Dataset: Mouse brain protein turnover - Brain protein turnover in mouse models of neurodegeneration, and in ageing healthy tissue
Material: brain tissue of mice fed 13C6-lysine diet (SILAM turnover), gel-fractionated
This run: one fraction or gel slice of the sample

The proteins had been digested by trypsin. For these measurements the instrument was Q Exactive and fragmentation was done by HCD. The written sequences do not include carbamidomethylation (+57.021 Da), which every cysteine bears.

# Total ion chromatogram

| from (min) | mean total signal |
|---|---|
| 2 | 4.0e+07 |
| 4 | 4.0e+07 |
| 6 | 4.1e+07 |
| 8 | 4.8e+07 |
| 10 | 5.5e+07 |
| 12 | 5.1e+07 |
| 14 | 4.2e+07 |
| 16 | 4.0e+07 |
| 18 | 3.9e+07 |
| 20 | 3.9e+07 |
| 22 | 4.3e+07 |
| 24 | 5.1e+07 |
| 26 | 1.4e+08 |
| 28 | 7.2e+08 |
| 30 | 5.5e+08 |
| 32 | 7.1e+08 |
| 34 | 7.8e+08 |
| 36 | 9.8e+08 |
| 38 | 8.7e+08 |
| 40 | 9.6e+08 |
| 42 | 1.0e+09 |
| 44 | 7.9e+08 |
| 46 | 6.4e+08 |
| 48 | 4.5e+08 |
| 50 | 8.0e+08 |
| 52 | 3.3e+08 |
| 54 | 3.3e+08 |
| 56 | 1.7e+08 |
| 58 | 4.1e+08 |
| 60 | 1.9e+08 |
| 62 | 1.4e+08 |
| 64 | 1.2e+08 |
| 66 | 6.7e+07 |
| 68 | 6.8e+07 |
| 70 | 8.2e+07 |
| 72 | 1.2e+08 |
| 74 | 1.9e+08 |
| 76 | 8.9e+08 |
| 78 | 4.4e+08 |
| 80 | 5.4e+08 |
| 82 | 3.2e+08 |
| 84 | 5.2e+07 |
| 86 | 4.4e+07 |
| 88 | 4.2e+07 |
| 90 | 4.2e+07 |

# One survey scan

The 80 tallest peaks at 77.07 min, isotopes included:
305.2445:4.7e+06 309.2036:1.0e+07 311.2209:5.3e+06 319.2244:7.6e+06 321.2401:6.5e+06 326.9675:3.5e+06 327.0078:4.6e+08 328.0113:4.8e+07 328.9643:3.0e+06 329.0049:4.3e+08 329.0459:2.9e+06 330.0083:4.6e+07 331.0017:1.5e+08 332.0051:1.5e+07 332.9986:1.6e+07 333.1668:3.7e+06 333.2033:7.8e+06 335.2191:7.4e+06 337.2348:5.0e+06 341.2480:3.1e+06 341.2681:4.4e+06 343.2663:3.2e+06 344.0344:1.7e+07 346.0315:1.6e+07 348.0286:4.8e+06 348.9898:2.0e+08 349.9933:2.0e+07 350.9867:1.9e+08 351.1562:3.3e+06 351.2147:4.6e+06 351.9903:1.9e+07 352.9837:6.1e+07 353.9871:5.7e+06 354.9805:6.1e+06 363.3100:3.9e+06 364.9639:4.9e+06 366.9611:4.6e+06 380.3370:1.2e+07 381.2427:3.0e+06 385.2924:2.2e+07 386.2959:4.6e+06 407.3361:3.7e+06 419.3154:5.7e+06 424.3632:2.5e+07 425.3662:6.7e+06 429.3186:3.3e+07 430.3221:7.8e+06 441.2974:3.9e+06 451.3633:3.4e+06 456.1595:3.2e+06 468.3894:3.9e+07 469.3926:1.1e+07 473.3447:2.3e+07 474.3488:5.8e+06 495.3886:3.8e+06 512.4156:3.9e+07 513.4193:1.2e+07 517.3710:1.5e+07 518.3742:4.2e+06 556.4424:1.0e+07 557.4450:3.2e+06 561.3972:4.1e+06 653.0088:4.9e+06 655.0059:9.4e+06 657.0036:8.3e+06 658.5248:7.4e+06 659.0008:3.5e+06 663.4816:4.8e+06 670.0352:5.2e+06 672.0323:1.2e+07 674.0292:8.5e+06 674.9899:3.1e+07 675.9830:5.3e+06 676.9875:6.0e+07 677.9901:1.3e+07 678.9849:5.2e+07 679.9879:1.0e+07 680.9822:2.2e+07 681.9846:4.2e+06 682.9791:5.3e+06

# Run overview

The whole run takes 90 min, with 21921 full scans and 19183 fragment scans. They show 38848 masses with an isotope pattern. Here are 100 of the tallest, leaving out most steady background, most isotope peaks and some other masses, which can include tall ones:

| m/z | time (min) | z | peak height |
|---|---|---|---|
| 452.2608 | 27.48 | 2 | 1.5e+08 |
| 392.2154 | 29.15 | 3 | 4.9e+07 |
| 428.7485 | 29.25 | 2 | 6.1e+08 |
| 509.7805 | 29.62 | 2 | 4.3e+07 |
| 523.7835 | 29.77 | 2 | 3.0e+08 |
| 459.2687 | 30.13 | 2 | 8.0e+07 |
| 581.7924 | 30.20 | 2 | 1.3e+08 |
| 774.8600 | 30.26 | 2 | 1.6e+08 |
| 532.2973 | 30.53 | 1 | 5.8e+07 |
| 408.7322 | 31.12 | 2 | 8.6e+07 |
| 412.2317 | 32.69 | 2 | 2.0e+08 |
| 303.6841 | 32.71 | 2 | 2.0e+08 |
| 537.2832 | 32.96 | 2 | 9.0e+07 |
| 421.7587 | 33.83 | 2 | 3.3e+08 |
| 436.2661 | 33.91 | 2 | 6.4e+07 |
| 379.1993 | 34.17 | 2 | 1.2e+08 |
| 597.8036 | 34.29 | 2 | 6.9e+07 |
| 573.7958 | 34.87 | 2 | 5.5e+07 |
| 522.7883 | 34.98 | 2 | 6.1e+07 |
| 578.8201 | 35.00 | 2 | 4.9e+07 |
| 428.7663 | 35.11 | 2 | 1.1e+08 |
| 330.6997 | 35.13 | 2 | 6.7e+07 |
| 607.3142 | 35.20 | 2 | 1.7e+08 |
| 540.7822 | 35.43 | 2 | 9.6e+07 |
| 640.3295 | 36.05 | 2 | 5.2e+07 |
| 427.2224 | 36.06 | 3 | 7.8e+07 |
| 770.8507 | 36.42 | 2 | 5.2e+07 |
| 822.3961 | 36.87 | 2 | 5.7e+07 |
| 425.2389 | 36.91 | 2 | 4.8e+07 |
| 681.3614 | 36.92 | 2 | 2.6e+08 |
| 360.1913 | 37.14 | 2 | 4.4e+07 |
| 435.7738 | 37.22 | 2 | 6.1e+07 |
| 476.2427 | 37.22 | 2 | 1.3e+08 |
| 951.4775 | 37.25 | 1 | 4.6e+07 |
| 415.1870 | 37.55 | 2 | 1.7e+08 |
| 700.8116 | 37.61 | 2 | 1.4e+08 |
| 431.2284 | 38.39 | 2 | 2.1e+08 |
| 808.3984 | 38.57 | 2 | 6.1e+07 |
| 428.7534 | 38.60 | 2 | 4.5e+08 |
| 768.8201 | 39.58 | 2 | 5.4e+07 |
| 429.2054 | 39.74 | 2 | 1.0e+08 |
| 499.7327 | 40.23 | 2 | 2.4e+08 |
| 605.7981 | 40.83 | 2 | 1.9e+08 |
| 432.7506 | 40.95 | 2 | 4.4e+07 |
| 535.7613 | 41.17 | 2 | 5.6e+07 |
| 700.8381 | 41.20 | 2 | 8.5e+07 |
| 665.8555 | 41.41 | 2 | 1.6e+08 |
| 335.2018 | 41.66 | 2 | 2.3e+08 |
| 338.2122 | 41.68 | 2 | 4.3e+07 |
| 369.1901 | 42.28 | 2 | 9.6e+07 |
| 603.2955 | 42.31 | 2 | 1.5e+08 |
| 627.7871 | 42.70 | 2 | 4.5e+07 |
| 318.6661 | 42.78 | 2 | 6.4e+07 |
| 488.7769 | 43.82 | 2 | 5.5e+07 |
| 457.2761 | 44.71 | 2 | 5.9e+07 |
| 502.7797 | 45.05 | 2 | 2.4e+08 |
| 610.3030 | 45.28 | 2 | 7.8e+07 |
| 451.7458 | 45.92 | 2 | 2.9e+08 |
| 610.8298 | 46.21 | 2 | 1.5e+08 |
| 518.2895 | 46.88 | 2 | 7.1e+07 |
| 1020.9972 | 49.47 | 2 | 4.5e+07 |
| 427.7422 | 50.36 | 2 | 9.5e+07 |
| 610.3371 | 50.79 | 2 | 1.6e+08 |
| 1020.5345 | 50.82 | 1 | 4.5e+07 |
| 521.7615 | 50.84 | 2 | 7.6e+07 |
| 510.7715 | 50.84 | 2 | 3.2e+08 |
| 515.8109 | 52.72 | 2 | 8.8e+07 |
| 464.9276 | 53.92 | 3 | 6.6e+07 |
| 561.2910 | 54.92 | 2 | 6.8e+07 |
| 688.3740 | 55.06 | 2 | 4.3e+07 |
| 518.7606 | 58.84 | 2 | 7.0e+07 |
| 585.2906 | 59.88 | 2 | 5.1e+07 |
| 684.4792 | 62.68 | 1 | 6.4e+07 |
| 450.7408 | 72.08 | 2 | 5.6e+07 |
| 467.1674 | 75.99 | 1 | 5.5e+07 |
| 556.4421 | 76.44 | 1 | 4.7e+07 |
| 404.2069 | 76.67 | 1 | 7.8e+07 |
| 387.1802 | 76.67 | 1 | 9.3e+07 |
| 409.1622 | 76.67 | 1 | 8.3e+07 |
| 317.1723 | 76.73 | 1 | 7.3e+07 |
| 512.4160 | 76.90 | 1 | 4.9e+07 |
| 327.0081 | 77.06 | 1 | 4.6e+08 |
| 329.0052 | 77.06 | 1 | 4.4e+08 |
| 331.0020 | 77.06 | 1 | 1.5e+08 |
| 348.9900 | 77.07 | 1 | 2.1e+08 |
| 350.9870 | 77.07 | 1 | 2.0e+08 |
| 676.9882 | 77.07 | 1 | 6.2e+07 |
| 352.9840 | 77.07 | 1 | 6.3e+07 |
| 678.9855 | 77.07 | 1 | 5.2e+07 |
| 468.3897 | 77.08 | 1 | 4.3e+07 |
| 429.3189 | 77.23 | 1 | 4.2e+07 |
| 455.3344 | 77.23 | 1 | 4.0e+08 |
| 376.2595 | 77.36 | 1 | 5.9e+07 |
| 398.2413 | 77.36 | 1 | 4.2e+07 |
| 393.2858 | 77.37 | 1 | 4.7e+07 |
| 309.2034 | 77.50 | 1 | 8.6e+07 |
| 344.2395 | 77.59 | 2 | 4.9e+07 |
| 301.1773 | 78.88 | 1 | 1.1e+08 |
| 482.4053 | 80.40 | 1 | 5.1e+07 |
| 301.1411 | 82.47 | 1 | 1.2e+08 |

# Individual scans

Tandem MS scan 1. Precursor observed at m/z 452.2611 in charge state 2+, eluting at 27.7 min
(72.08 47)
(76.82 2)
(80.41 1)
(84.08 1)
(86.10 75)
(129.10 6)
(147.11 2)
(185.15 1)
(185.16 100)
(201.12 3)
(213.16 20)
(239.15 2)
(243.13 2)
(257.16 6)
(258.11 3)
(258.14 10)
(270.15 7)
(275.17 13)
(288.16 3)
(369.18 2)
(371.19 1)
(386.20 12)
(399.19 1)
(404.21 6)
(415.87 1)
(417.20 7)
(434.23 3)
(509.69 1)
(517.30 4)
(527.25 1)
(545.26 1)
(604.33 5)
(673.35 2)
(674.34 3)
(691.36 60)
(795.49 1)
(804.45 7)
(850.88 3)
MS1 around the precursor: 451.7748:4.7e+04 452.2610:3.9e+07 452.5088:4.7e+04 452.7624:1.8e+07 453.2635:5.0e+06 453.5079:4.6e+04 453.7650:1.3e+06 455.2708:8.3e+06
Explained peaks: 185.16 -> a2 | 86.10 -> imm L/I | 691.36 -> y6 | 72.08 -> imm V | 213.16 -> b2 | 275.17 -> y2 | 386.20 -> y3-H2O | 258.14 -> y2-NH3 | 804.45 -> y7 | 417.20 -> internal SSIE | 270.15 -> internal ISS-H2O | 257.16 -> y2-H2O | 404.21 -> y3 | 129.10 -> y1-H2O | 604.33 -> y5 | 517.30 -> y4 | 674.34 -> y6-NH3 | 258.11 -> internal EQ | 288.16 -> internal ISS | 201.12 -> internal IS | 147.11 -> y1 | 673.35 -> y6-H2O | 243.13 -> internal IE | 371.19 -> internal IEQ | 84.08 -> imm K-NH3
Sequence: VISSIEQK
Probability: 95%
Protein: 14-3-3 protein theta (Ywhaq, P68254) (or a close relative)

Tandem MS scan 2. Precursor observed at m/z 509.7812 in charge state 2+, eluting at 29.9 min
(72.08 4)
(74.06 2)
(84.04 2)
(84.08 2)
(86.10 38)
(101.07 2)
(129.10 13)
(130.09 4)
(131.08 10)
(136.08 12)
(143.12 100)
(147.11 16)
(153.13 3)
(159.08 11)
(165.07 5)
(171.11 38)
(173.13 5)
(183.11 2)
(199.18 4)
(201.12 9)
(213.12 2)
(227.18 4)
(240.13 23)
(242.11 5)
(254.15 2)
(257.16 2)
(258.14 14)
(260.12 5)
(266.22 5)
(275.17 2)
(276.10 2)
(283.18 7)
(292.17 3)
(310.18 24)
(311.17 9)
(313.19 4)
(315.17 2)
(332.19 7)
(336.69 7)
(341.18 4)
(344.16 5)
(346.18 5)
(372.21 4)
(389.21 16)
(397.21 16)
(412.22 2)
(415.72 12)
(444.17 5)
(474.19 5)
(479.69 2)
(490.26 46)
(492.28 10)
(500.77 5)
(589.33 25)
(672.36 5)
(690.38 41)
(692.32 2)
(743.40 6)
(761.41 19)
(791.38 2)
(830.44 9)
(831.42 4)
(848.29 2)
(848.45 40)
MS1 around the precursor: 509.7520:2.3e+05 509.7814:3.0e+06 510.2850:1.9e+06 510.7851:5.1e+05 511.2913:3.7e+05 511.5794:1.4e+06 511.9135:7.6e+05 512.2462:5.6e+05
Explained peaks: 143.12 -> a2 | 490.26 -> y5 | 690.38 -> y7 | 848.45 -> y9 | 86.10 -> imm L/I | 171.11 -> b2 | 589.33 -> y6 | 240.13 -> b3-H2O | 761.41 -> y8 | 147.11 -> y1 | 389.21 -> y4 | 258.14 -> b3 | 129.10 -> y1-H2O | 415.72 -> y9-H2O 2+ | 159.08 -> internal SA | 131.08 -> internal SA-CO | 830.44 -> y9-H2O | 201.12 -> internal LS | 311.17 -> b4-H2O | 336.69 -> y7-H2O 2+ | 332.19 -> y3 | 743.40 -> y8-H2O | 672.36 -> y7-H2O | 344.16 -> internal TGGQ | 260.12 -> internal SAT | 242.11 -> internal SAT-H2O | 500.77 -> precursor-H2O 2+ | 173.13 -> internal LS-CO | 831.42 -> y9-NH3 | 130.09 -> y1-NH3 | 72.08 -> imm V | 372.21 -> y8-H2O 2+ | 84.08 -> imm K-NH3 | 101.07 -> imm Q | 84.04 -> imm Q-NH3 | 74.06 -> imm T | 275.17 -> y2 | 257.16 -> y2-H2O | 315.17 -> y3-NH3 | 183.11 -> internal LS-H2O | 412.22 -> b5-H2O
Sequence: GLSATVTGGQK
Probability: 99%
Protein: Myelin proteolipid protein (Plp1, P60202)

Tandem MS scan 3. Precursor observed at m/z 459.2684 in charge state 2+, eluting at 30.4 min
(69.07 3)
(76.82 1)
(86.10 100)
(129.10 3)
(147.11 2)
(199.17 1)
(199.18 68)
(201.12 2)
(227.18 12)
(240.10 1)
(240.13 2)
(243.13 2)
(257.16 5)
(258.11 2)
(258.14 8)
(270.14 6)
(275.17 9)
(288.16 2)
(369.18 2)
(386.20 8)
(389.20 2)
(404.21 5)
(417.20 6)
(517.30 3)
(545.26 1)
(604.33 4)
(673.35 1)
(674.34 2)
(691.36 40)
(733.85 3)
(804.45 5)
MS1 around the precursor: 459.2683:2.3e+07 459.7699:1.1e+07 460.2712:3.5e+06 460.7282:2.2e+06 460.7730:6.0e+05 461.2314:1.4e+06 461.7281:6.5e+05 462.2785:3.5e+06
Explained peaks: 86.10 -> imm L/I | 199.18 -> a2 | 691.36 -> y6 | 227.18 -> b2 | 275.17 -> y2 | 258.14 -> y2-NH3 | 386.20 -> y3-H2O | 270.14 -> internal ISS-H2O | 417.20 -> internal SSIE | 804.45 -> y7 | 404.21 -> y3 | 257.16 -> y2-H2O | 604.33 -> y5 | 129.10 -> y1-H2O | 517.30 -> y4 | 258.11 -> internal EQ | 288.16 -> internal ISS | 147.11 -> y1 | 674.34 -> y6-NH3 | 243.13 -> internal IE | 201.12 -> internal IS | 673.35 -> y6-H2O | 240.10 -> internal EQ-H2O
Sequence: IISSIEQK
Probability: 99%
Protein: 14-3-3 protein epsilon (Ywhae, P62259)

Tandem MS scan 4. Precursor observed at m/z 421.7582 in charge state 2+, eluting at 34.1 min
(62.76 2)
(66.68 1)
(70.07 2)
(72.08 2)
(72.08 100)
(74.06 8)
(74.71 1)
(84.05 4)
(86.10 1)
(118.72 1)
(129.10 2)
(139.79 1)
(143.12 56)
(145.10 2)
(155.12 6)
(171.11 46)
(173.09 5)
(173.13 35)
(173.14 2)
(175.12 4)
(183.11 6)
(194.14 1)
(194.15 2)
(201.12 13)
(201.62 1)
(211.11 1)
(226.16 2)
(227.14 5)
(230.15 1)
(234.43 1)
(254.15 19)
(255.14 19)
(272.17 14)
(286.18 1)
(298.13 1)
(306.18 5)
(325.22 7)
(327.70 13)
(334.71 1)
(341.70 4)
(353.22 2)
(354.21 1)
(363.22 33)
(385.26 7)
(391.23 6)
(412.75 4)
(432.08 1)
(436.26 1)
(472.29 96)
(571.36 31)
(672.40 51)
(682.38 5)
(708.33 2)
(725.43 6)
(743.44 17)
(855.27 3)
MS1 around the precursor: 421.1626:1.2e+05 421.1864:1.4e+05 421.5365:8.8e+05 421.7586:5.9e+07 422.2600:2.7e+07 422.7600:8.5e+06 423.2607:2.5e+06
Explained peaks: 72.08 -> imm V | 472.29 -> y4 | 143.12 -> a2 | 672.40 -> y6 | 171.11 -> b2 | 173.13 -> internal TV-CO | 363.22 -> y7-H2O 2+ | 571.36 -> b6 | 254.15 -> b3-H2O | 255.14 -> y2-NH3 | 743.44 -> y7 | 272.17 -> y2 | 201.12 -> internal TV | 327.70 -> y6-H2O 2+ | 74.06 -> imm T | 385.26 -> y3 | 183.11 -> internal TV-H2O | 725.43 -> y7-H2O | 173.09 -> internal AT | 412.75 -> precursor-H2O 2+ | 175.12 -> y1 | 145.10 -> internal AT-CO | 70.07 -> imm P | 353.22 -> b4-H2O | 286.18 -> y5 2+ | 86.10 -> imm L/I
Sequence: VATVSLPR
Probability: 99%
Protein: Trypsin (P00761, Sus scrofa), a common contaminant

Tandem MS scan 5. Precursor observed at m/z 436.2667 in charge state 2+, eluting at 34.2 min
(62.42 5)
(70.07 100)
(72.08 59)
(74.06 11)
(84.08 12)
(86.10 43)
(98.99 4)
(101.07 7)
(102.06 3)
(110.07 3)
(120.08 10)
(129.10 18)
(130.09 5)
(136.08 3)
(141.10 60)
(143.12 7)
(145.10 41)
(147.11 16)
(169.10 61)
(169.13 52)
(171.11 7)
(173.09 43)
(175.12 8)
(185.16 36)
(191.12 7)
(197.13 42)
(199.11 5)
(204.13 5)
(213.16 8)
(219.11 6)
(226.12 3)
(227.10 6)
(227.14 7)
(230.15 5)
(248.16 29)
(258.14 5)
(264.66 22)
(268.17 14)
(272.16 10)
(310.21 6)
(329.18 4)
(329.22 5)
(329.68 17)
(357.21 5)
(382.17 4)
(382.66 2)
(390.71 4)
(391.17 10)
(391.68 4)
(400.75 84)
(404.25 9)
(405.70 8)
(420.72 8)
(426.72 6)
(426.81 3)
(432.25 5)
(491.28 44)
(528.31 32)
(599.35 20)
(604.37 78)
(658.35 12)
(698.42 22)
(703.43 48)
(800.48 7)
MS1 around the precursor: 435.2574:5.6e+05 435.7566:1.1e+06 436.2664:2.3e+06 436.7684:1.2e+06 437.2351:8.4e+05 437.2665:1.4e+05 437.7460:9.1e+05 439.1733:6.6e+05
Explained peaks: 70.07 -> imm P | 400.75 -> y8 2+ | 604.37 -> y6 | 169.10 -> b2 | 141.10 -> a2 | 72.08 -> imm V | 169.13 -> internal PV-CO | 703.43 -> y7 | 491.28 -> y5 | 86.10 -> imm L/I | 197.13 -> internal PV | 185.16 -> internal VI-CO | 248.16 -> y2 | 129.10 -> y1-H2O | 147.11 -> y1 | 268.17 -> b3 | 84.08 -> imm K-NH3 | 74.06 -> imm T | 404.25 -> y4 | 213.16 -> internal VI | 800.48 -> y8 | 310.21 -> internal PVI | 130.09 -> y1-NH3 | 357.21 -> internal VISG | 329.22 -> y3-H2O | 230.15 -> y2-H2O | 258.14 -> internal ISG
Sequence: APVISGVTK
Probability: 99%
Protein: Tubulin polymerization-promoting protein (Tppp, Q7TQD2)

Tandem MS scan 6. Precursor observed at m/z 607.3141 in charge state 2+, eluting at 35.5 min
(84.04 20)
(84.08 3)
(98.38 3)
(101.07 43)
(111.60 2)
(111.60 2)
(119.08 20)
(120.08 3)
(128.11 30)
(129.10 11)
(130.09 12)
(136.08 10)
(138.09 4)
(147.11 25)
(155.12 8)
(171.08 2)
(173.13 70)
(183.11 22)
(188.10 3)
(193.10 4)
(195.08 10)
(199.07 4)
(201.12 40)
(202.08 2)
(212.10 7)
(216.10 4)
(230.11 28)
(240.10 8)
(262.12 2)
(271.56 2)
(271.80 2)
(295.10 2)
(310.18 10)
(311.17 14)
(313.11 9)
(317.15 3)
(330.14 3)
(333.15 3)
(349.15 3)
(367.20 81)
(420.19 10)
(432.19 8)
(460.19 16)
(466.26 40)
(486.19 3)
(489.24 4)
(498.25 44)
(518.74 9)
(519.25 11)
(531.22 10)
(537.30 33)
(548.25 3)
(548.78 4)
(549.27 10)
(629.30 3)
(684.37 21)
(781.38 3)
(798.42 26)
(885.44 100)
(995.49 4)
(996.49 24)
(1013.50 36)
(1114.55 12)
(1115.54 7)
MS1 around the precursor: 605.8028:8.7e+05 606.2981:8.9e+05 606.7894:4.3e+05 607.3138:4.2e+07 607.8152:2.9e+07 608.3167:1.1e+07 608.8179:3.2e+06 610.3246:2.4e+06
Explained peaks: 885.44 -> y8 | 367.20 -> y3 | 173.13 -> a2 | 498.25 -> y9-H2O 2+ | 101.07 -> imm Q | 201.12 -> b2 | 466.26 -> y4 | 1013.50 -> y9 | 537.30 -> y5 | 230.11 -> internal TQ | 798.42 -> y7 | 147.11 -> y1 | 996.49 -> y9-NH3 | 183.11 -> b2-H2O | 684.37 -> y6 | 84.04 -> imm Q-NH3 | 311.17 -> b3-H2O | 130.09 -> y1-NH3 | 1114.55 -> y10 | 129.10 -> y1-H2O | 136.08 -> imm Y | 549.27 -> y10-NH3 2+ | 310.18 -> y2 | 420.19 -> internal SNFA | 212.10 -> internal TQ-H2O | 216.10 -> internal QS | 995.49 -> y9-H2O | 548.78 -> y10-H2O 2+ | 120.08 -> imm F | 333.15 -> internal NFA | 84.08 -> imm K-NH3 | 349.15 -> internal SNF | 188.10 -> internal QS-CO | 781.38 -> y7-NH3 | 330.14 -> internal QSN | 317.15 -> internal TQS | 262.12 -> internal NF | 202.08 -> internal SN
Sequence: VTQSNFAVGYK
Probability: 99%
Protein: Non-selective voltage-gated ion channel VDAC1 (Vdac1, Q60932)

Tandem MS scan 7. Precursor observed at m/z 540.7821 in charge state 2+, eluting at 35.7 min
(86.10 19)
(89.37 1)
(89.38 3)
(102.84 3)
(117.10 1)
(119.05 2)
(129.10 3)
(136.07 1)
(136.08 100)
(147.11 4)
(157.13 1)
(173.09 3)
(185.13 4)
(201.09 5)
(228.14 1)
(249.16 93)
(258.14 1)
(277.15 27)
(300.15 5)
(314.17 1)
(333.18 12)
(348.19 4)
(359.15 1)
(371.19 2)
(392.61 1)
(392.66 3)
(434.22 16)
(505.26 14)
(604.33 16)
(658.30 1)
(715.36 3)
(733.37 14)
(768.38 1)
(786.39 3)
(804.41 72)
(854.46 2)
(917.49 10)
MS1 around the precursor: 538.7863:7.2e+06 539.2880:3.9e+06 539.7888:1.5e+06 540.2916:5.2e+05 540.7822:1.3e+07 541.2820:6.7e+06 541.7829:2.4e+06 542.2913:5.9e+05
Explained peaks: 136.08 -> imm Y | 249.16 -> a2 | 804.41 -> y8 | 277.15 -> b2 | 86.10 -> imm L/I | 434.22 -> y4 | 604.33 -> y6 | 733.37 -> y7 | 505.26 -> y5 | 333.18 -> y3 | 917.49 -> y9 | 201.09 -> internal AE | 300.15 -> internal AEV | 147.11 -> y1 | 348.19 -> b3 | 185.13 -> internal LA | 715.36 -> y7-H2O | 129.10 -> y1-H2O | 786.39 -> y8-H2O | 173.09 -> internal AT | 371.19 -> internal AEVA | 157.13 -> internal LA-CO | 359.15 -> internal ATGE | 314.17 -> internal LAE | 258.14 -> y2-H2O
Sequence: YLAEVATGEK
Probability: 99%
Protein: 14-3-3 protein gamma (Ywhag, P61982)

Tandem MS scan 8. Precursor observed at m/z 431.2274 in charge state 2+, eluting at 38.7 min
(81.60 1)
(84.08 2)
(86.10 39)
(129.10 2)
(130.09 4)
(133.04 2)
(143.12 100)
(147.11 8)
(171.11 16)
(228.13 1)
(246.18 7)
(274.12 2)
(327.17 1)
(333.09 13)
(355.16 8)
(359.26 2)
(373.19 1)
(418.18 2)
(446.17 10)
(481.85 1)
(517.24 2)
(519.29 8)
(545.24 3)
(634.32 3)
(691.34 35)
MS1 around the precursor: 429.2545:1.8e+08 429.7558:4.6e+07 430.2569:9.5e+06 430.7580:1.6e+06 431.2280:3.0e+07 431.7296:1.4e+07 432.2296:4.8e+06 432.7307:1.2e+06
Explained peaks: 143.12 -> a2 | 86.10 -> imm L/I | 691.34 -> y6 | 171.11 -> b2 | 333.09 -> internal GDC | 446.17 -> internal LGDC | 519.29 -> y4 | 147.11 -> y1 | 246.18 -> y2 | 130.09 -> y1-NH3 | 634.32 -> y5 | 129.10 -> y1-H2O | 274.12 -> internal CL | 84.08 -> imm K-NH3 | 359.26 -> y3 | 133.04 -> imm C(cam) | 373.19 -> internal CLV | 228.13 -> b3
Sequence: GLGDCLVK
Probability: 99%
Protein: ADP/ATP translocase 2 (Slc25a5, P51881)

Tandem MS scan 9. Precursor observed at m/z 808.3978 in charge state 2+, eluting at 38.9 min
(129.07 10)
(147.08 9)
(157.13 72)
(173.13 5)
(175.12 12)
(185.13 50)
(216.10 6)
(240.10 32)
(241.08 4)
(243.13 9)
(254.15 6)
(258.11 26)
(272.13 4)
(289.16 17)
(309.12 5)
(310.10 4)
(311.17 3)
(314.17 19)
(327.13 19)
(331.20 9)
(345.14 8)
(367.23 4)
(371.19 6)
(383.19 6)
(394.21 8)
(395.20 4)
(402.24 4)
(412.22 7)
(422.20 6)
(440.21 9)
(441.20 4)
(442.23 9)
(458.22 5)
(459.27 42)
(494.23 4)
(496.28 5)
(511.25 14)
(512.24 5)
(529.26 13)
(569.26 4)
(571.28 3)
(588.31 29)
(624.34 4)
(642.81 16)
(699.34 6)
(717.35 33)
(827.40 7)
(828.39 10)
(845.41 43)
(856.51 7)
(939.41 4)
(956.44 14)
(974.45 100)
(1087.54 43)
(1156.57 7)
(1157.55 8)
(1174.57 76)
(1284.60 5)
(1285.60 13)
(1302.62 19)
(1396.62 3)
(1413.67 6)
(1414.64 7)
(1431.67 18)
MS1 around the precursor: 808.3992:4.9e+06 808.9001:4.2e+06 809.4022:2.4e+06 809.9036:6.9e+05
Explained peaks: 974.45 -> y8 | 1174.57 -> y10 | 157.13 -> a2 | 185.13 -> b2 | 1087.54 -> y9 | 845.41 -> y7 | 459.27 -> y4 | 717.35 -> y6 | 240.10 -> internal EQ-H2O | 588.31 -> y5 | 258.11 -> internal EQ | 1302.62 -> y11 | 314.17 -> b3 | 327.13 -> internal EQS-H2O | 1431.67 -> y12 | 289.16 -> y2 | 642.81 -> y11-H2O 2+ | 956.44 -> y8-H2O | 511.25 -> b5-H2O | 1285.60 -> y11-NH3 | 529.26 -> b5 | 175.12 -> y1 | 828.39 -> y7-NH3 | 442.23 -> b4 | 243.13 -> internal IE | 345.14 -> internal EQS | 1414.64 -> y12-NH3 | 827.40 -> y7-H2O | 699.34 -> y6-H2O | 216.10 -> internal QS | 1413.67 -> y12-H2O | 371.19 -> internal IEQ | 458.22 -> internal IEQS | 624.34 -> b6-H2O | 402.24 -> y3 | 272.13 -> y2-NH3 | 571.28 -> y5-NH3
Sequence: AIEQSIEQEEGLNR
Probability: 99%
Protein: Syntaxin-1B (Stx1b, P61264)

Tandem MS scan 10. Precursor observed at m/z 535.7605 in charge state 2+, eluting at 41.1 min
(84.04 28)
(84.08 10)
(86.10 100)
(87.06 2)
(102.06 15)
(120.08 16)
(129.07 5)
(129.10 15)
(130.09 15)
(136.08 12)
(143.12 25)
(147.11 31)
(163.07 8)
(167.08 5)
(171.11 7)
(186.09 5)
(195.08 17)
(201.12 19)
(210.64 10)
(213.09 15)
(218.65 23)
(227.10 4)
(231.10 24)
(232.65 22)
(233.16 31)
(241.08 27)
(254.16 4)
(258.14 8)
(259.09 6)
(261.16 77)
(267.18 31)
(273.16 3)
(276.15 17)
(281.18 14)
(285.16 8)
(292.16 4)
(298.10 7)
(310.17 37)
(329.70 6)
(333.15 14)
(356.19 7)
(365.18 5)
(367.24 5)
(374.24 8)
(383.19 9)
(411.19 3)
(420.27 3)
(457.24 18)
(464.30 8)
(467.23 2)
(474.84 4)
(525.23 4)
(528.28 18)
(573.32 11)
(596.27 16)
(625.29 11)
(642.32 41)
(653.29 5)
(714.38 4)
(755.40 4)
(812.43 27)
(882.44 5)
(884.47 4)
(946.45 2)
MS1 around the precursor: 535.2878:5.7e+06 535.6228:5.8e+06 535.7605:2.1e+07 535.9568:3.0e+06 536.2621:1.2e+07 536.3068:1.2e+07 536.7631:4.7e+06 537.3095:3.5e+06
Explained peaks: 86.10 -> imm L/I | 642.32 -> y5 | 310.17 -> y2 | 147.11 -> y1 | 84.04 -> imm E-H2O | 812.43 -> y7 | 241.08 -> b2-H2O | 143.12 -> internal GL-CO | 231.10 -> a2 | 457.24 -> y3 | 528.28 -> y4 | 596.27 -> b6-H2O | 120.08 -> imm F | 102.06 -> a1 | 130.09 -> y1-NH3 | 129.10 -> y1-H2O | 333.15 -> internal NAF | 136.08 -> imm Y | 625.29 -> y5-NH3 | 84.08 -> imm K-NH3 | 285.16 -> internal GLN | 171.11 -> internal GL | 298.10 -> b3-H2O | 356.19 -> internal GLNA | 259.09 -> b2 | 186.09 -> internal NA | 755.40 -> y6 | 525.23 -> b5-H2O | 292.16 -> y2-H2O | 411.19 -> b4-H2O | 87.06 -> imm N
Sequence: EEGLNAFYK
Probability: 99%
Protein: Solute carrier family 25 member 3 (Slc25a3, Q8VEM8)
Probable co-eluting peptide: LPRPPPPEM[Oxidation]PESLK, charge 3, m/z 535.29; its peaks: 367.24 -> b3 | 464.30 -> b4 | 573.32 -> y5 | 946.45 -> y8

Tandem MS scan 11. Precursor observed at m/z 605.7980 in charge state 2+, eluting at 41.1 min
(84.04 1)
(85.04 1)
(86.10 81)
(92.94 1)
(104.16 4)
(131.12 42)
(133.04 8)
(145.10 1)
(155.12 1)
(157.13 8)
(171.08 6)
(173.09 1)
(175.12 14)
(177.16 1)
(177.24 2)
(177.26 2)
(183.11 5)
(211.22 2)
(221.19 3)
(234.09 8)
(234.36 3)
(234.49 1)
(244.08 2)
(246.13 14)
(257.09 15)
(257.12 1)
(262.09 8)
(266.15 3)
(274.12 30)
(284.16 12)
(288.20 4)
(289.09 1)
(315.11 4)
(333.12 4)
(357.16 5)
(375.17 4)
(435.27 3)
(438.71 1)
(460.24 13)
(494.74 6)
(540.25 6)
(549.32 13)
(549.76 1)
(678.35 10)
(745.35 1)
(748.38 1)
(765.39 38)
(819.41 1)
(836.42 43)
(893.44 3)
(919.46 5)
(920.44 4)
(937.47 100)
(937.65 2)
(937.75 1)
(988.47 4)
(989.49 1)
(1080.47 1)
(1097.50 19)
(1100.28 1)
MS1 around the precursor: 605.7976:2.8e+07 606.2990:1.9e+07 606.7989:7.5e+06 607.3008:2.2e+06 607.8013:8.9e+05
Explained peaks: 937.47 -> y8 | 86.10 -> imm L/I | 836.42 -> y7 | 765.39 -> y6 | 274.12 -> b2 | 1097.50 -> y9 | 175.12 -> y1 | 246.13 -> a2 | 549.32 -> y4 | 460.24 -> y8-H2O 2+ | 678.35 -> y5 | 262.09 -> internal CT | 133.04 -> imm C(cam) | 234.09 -> internal CT-CO | 540.25 -> y9-H2O 2+ | 919.46 -> y8-H2O | 357.16 -> b3-H2O | 315.11 -> internal CTA-H2O | 288.20 -> y2 | 920.44 -> y8-NH3 | 375.17 -> b3 | 333.12 -> internal CTA | 435.27 -> y3 | 244.08 -> internal CT-H2O | 145.10 -> internal TA-CO | 84.04 -> imm E-H2O | 1080.47 -> y9-NH3 | 173.09 -> internal TA
Sequence: ICTASENFLR
Probability: 99%
Protein: Neuronal membrane glycoprotein M6-a (Gpm6a, P35802)

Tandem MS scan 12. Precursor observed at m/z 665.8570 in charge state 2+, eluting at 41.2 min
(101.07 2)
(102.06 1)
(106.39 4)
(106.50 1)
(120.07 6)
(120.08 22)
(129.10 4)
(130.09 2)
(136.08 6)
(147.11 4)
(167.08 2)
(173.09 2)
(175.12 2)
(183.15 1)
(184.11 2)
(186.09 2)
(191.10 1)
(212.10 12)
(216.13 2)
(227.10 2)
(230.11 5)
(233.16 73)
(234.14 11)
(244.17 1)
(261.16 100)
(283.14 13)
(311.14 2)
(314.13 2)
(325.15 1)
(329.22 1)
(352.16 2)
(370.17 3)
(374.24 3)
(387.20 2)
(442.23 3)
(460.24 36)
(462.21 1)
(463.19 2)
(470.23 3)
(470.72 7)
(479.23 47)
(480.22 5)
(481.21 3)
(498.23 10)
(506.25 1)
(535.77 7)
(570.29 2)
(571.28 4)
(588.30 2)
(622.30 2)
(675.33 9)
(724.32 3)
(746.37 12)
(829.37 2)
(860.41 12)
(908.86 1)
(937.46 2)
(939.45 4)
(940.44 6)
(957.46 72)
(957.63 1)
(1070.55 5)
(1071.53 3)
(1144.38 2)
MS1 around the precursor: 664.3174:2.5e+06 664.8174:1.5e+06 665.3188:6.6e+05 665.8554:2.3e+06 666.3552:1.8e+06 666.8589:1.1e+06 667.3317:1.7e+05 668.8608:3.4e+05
Explained peaks: 261.16 -> b2 | 233.16 -> a2 | 957.46 -> y9 | 479.23 -> y9 2+ | 460.24 -> y4 | 120.08 -> imm F | 283.14 -> internal PNA | 746.37 -> y7 | 860.41 -> y8 | 212.10 -> internal PN | 234.14 -> y2 | 498.23 -> internal PNASQ | 675.33 -> y6 | 470.72 -> y9-NH3 2+ | 535.77 -> y10 2+ | 940.44 -> y9-NH3 | 1070.55 -> y10 | 571.28 -> y5-NH3 | 147.11 -> y1 | 129.10 -> y1-H2O | 939.45 -> y9-H2O | 470.23 -> y9-H2O 2+ | 370.17 -> internal PNAS | 374.24 -> b3 | 227.10 -> internal PE | 184.11 -> internal PN-CO | 570.29 -> y5-H2O | 588.30 -> y5 | 314.13 -> internal PES | 186.09 -> internal NA | 216.13 -> y2-H2O | 101.07 -> imm Q | 130.09 -> y1-NH3 | 102.06 -> imm E
Sequence: FLIPNASQPESK
Probability: 99%
Protein: 14-3-3 protein zeta/delta (Ywhaz, P63101)

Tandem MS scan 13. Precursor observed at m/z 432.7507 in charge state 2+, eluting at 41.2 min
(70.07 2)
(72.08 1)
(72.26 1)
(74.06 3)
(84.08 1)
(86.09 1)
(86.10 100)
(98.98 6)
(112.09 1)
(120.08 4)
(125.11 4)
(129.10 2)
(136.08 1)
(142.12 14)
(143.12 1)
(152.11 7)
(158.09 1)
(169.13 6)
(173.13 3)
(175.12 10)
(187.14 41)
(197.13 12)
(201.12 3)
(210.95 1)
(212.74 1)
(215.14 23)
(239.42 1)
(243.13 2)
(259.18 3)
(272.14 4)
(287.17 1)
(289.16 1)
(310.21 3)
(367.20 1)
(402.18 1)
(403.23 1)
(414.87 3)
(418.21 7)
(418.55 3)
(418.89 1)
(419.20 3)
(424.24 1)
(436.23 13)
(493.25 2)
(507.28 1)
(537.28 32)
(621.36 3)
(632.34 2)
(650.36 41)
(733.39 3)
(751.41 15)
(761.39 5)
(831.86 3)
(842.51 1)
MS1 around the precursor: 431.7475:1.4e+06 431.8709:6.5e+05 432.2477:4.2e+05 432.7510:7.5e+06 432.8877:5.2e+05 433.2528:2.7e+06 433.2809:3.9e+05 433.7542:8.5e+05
Explained peaks: 86.10 -> imm L/I | 650.36 -> y5 | 187.14 -> a2 | 537.28 -> y4 | 215.14 -> b2 | 751.41 -> y6 | 436.23 -> y3 | 197.13 -> b2-H2O | 175.12 -> y1 | 120.08 -> imm F | 272.14 -> y2-NH3 | 310.21 -> b3-H2O | 733.39 -> y6-H2O | 74.06 -> imm T | 419.20 -> y3-NH3 | 289.16 -> y2 | 367.20 -> y6-H2O 2+ | 112.09 -> imm R-NH3 | 158.09 -> y1-NH3
Sequence: LTLTFNR
Probability: 99%
Protein: ATP synthase F(1) complex subunit gamma, mitochondrial (Atp5f1c, Q91VR2)

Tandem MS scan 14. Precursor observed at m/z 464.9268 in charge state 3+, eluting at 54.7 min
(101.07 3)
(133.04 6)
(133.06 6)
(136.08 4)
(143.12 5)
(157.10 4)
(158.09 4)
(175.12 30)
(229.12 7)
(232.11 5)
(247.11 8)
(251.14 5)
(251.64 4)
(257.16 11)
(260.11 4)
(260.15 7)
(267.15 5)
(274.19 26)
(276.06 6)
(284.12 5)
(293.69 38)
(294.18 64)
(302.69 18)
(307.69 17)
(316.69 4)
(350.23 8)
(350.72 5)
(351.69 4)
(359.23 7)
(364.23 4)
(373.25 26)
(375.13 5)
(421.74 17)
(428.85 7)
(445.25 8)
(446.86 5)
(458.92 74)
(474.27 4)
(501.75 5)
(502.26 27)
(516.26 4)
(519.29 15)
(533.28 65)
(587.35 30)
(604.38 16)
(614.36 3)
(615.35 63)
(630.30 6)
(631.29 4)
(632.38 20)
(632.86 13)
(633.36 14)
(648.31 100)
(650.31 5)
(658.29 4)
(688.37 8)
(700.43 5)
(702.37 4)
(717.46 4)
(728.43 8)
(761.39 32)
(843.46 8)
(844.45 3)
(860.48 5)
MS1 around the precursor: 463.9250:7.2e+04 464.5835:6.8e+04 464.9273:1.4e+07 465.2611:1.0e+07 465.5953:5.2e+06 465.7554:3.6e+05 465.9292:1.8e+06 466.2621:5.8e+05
Explained peaks: 648.31 -> y5 | 458.92 -> precursor-H2O 3+ | 533.28 -> y4 | 615.35 -> b5-NH3 | 761.39 -> y6 | 175.12 -> y1 | 502.26 -> b4-NH3 | 274.19 -> y2 | 373.25 -> y3 | 632.38 -> b5 | 307.69 -> b5-H2O 2+ | 421.74 -> b7-H2O 2+ | 604.38 -> a5 | 519.29 -> b4 | 633.36 -> y10 2+ isotope | 632.86 -> y10 2+ | 257.16 -> y2-NH3 | 843.46 -> b7-NH3 | 445.25 -> b3-NH3 | 728.43 -> b6-NH3 | 260.15 -> b4 2+ | 229.12 -> internal ID | 133.04 -> imm C(cam) | 276.06 -> internal DC | 630.30 -> y5-H2O | 501.75 -> b8-H2O 2+ | 251.14 -> b4-H2O 2+ | 375.13 -> internal DCV | 267.15 -> y4 2+ | 232.11 -> internal CV-CO | 158.09 -> y1-NH3 | 251.64 -> b4-NH3 2+ | 316.69 -> b5 2+ | 136.08 -> imm Y | 516.26 -> y4-NH3 | 631.29 -> y5-NH3 | 364.23 -> b6-H2O 2+ | 260.11 -> internal CV | 101.07 -> a1 | 614.36 -> b5-H2O
Sequence: QYK[Trimethyl]GIIDCVVR
Probability: 85%
Competing matches: something else [15%]
Protein: ADP/ATP translocase 1 (Slc25a4, P48962) (or a close relative)

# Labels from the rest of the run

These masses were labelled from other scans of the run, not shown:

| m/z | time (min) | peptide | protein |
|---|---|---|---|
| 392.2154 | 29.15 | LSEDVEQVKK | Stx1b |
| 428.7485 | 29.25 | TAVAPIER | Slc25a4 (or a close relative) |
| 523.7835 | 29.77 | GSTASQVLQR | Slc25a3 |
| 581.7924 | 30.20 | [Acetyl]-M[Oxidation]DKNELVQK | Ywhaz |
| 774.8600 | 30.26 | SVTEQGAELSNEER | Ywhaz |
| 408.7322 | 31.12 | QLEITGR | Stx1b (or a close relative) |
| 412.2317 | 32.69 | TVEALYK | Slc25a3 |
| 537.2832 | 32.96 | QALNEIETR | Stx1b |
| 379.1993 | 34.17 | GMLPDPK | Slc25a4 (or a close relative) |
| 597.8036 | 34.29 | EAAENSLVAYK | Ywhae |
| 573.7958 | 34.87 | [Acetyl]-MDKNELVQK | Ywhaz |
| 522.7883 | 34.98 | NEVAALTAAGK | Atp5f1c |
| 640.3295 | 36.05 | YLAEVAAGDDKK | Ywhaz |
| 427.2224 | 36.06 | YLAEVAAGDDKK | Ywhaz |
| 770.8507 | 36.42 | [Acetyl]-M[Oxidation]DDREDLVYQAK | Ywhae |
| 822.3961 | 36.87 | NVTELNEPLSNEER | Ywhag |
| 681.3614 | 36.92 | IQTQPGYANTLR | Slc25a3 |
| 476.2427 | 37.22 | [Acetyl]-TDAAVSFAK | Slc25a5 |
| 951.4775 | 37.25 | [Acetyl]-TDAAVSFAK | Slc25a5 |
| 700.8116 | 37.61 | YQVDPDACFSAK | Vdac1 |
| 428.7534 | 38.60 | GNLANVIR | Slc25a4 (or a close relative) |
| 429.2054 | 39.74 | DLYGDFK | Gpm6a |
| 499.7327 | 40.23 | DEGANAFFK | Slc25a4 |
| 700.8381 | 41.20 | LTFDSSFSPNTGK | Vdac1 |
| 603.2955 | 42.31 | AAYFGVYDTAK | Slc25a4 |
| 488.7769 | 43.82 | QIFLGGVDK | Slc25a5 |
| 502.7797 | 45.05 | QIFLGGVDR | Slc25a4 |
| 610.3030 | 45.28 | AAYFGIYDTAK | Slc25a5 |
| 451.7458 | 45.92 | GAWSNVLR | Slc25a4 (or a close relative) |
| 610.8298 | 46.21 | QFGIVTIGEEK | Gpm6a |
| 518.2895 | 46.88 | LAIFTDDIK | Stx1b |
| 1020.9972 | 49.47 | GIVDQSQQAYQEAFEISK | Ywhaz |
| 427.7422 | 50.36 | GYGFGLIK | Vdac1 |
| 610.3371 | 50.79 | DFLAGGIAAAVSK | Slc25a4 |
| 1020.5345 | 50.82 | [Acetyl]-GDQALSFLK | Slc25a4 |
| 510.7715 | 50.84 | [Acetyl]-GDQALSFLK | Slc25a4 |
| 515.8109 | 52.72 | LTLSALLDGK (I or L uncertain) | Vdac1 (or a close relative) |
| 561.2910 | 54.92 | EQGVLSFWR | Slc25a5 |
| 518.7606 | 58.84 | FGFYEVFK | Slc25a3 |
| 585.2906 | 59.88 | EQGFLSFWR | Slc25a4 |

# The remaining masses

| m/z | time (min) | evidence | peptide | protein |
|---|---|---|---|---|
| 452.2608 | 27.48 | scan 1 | VISSIEQK | Ywhaq (or a close relative) |
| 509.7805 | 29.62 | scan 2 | GLSATVTGGQK | Plp1 |
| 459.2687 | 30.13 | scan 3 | IISSIEQK | Ywhae |
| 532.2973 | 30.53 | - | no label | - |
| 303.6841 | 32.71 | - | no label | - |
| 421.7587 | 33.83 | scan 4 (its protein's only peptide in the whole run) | VATVSLPR | Trypsin (P00761) of Sus scrofa, a contaminant (rests on one peptide) |
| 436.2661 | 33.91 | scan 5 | APVISGVTK | Tppp |
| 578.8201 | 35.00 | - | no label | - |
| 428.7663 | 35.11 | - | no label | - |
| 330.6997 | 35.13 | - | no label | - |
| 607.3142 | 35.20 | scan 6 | VTQSNFAVGYK | Vdac1 |
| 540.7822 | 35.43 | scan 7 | YLAEVATGEK | Ywhag |
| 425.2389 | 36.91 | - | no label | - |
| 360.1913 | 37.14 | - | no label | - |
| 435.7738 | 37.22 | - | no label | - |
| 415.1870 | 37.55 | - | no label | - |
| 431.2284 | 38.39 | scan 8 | GLGDCLVK | Slc25a5 |
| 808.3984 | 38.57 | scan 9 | AIEQSIEQEEGLNR | Stx1b |
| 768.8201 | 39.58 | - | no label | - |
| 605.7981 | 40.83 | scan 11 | ICTASENFLR | Gpm6a |
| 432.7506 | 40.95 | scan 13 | LTLTFNR | Atp5f1c |
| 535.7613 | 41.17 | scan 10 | EEGLNAFYK | Slc25a3 |
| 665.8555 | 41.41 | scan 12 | FLIPNASQPESK | Ywhaz |
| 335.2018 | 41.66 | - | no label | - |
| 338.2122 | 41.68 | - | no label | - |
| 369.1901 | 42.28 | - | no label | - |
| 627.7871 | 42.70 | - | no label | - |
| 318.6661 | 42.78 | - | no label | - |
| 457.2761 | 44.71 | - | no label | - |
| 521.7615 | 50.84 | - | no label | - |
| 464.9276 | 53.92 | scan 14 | QYK[Trimethyl]GIIDCVVR | Slc25a4 (or a close relative) |
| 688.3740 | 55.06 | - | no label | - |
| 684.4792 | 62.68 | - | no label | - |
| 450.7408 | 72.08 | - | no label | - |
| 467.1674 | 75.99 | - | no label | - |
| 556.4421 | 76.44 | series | likely an ethoxylated polymer, one of a series with steps of C2H4O | - |
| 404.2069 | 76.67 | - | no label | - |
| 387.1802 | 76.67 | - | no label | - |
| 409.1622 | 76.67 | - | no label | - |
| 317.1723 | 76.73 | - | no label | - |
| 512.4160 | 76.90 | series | likely an ethoxylated polymer, one of a series with steps of C2H4O | - |
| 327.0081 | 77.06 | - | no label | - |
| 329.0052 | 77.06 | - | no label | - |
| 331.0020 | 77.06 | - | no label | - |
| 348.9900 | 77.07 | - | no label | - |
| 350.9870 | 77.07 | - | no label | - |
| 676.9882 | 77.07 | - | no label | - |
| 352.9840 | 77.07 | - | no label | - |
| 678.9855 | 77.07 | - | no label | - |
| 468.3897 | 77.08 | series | likely an ethoxylated polymer, one of a series with steps of C2H4O | - |
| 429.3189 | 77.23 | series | likely an ethoxylated polymer, one of a series with steps of C2H4O | - |
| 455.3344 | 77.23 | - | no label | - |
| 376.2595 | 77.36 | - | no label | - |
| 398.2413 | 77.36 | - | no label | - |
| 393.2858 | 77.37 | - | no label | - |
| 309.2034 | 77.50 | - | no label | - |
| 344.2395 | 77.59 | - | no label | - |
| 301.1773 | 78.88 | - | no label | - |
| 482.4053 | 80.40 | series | likely an ethoxylated polymer, one of a series with steps of C2H4O | - |
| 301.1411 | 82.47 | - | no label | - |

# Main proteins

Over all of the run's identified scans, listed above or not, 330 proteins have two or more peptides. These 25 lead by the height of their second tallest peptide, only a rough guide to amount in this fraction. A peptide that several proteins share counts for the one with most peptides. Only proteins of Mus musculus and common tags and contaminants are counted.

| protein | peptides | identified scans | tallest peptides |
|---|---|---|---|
| ADP/ATP translocase 1 (Slc25a4, P48962) | 22 | 302 | 6.1e+08 4.5e+08 3.2e+08 |
| Solute carrier family 25 member 3 (Slc25a3, Q8VEM8) | 18 | 215 | 3.0e+08 2.6e+08 2.0e+08 |
| 14-3-3 protein zeta/delta (Ywhaz, P63101) | 16 | 175 | 1.6e+08 1.6e+08 1.3e+08 |
| Neuronal membrane glycoprotein M6-a (Gpm6a, P35802) | 8 | 119 | 1.9e+08 1.5e+08 1.0e+08 |
| Non-selective voltage-gated ion channel VDAC1 (Vdac1, Q60932) | 18 | 212 | 1.7e+08 1.4e+08 9.5e+07 |
| ADP/ATP translocase 2 (Slc25a5, P51881) | 10 | 83 | 2.1e+08 1.3e+08 7.8e+07 |
| 14-3-3 protein epsilon (Ywhae, P62259) | 22 | 206 | 3.3e+08 9.9e+07 8.0e+07 |
| Syntaxin-1B (Stx1b, P61264) | 21 | 144 | 9.0e+07 8.6e+07 7.1e+07 |
| 14-3-3 protein gamma (Ywhag, P61982) | 9 | 47 | 9.6e+07 5.7e+07 2.8e+07 |
| ATP synthase F(1) complex subunit gamma, mitochondrial (Atp5f1c, Q91VR2) | 10 | 67 | 6.1e+07 4.4e+07 3.0e+07 |
| 14-3-3 protein beta/alpha (Ywhab, Q9CQV8) | 8 | 57 | 4.1e+07 4.0e+07 3.8e+07 |
| 14-3-3 protein theta (Ywhaq, P68254) | 13 | 61 | 1.5e+08 3.7e+07 1.3e+07 |
| Syntaxin-1A (Stx1a, O35526) | 14 | 62 | 4.1e+07 3.3e+07 1.9e+07 |
| Ras-related protein Rab-3C (Rab3c, P62823) | 7 | 18 | 4.0e+07 3.3e+07 4.9e+06 |
| Myelin proteolipid protein (Plp1, P60202) | 7 | 27 | 4.3e+07 3.2e+07 2.3e+07 |
| Beta-soluble NSF attachment protein (Napb, P28663) | 20 | 126 | 3.2e+07 3.0e+07 2.4e+07 |
| Neuronal membrane glycoprotein M6-b (Gpm6b, P35803) | 11 | 51 | 3.7e+07 2.9e+07 2.3e+07 |
| Non-selective voltage-gated ion channel VDAC3 (Vdac3, Q60931) | 10 | 41 | 3.7e+07 2.5e+07 1.5e+07 |
| Mitochondrial 2-oxoglutarate/malate carrier protein (Slc25a11, Q9CR62) | 13 | 86 | 4.0e+07 2.4e+07 2.2e+07 |
| Succinate dehydrogenase [ubiquinone] iron-sulfur subunit, mitochondrial (Sdhb, Q9CQA3) | 14 | 63 | 2.5e+07 2.3e+07 1.7e+07 |
| Mitochondrial carrier homolog 2 (Mtch2, Q791V5) | 11 | 33 | 2.1e+07 2.1e+07 1.7e+07 |
| Annexin A5 (Anxa5, P48036) | 18 | 56 | 2.5e+07 1.9e+07 1.4e+07 |
| Tubulin polymerization-promoting protein (Tppp, Q7TQD2) | 7 | 22 | 6.4e+07 1.7e+07 4.6e+06 |
| V-type proton ATPase subunit E 1 (Atp6v1e1, P50518) | 12 | 45 | 1.8e+07 1.6e+07 1.6e+07 |
| Alpha-soluble NSF attachment protein (Napa, Q9DB05) | 13 | 49 | 1.6e+07 1.5e+07 1.0e+07 |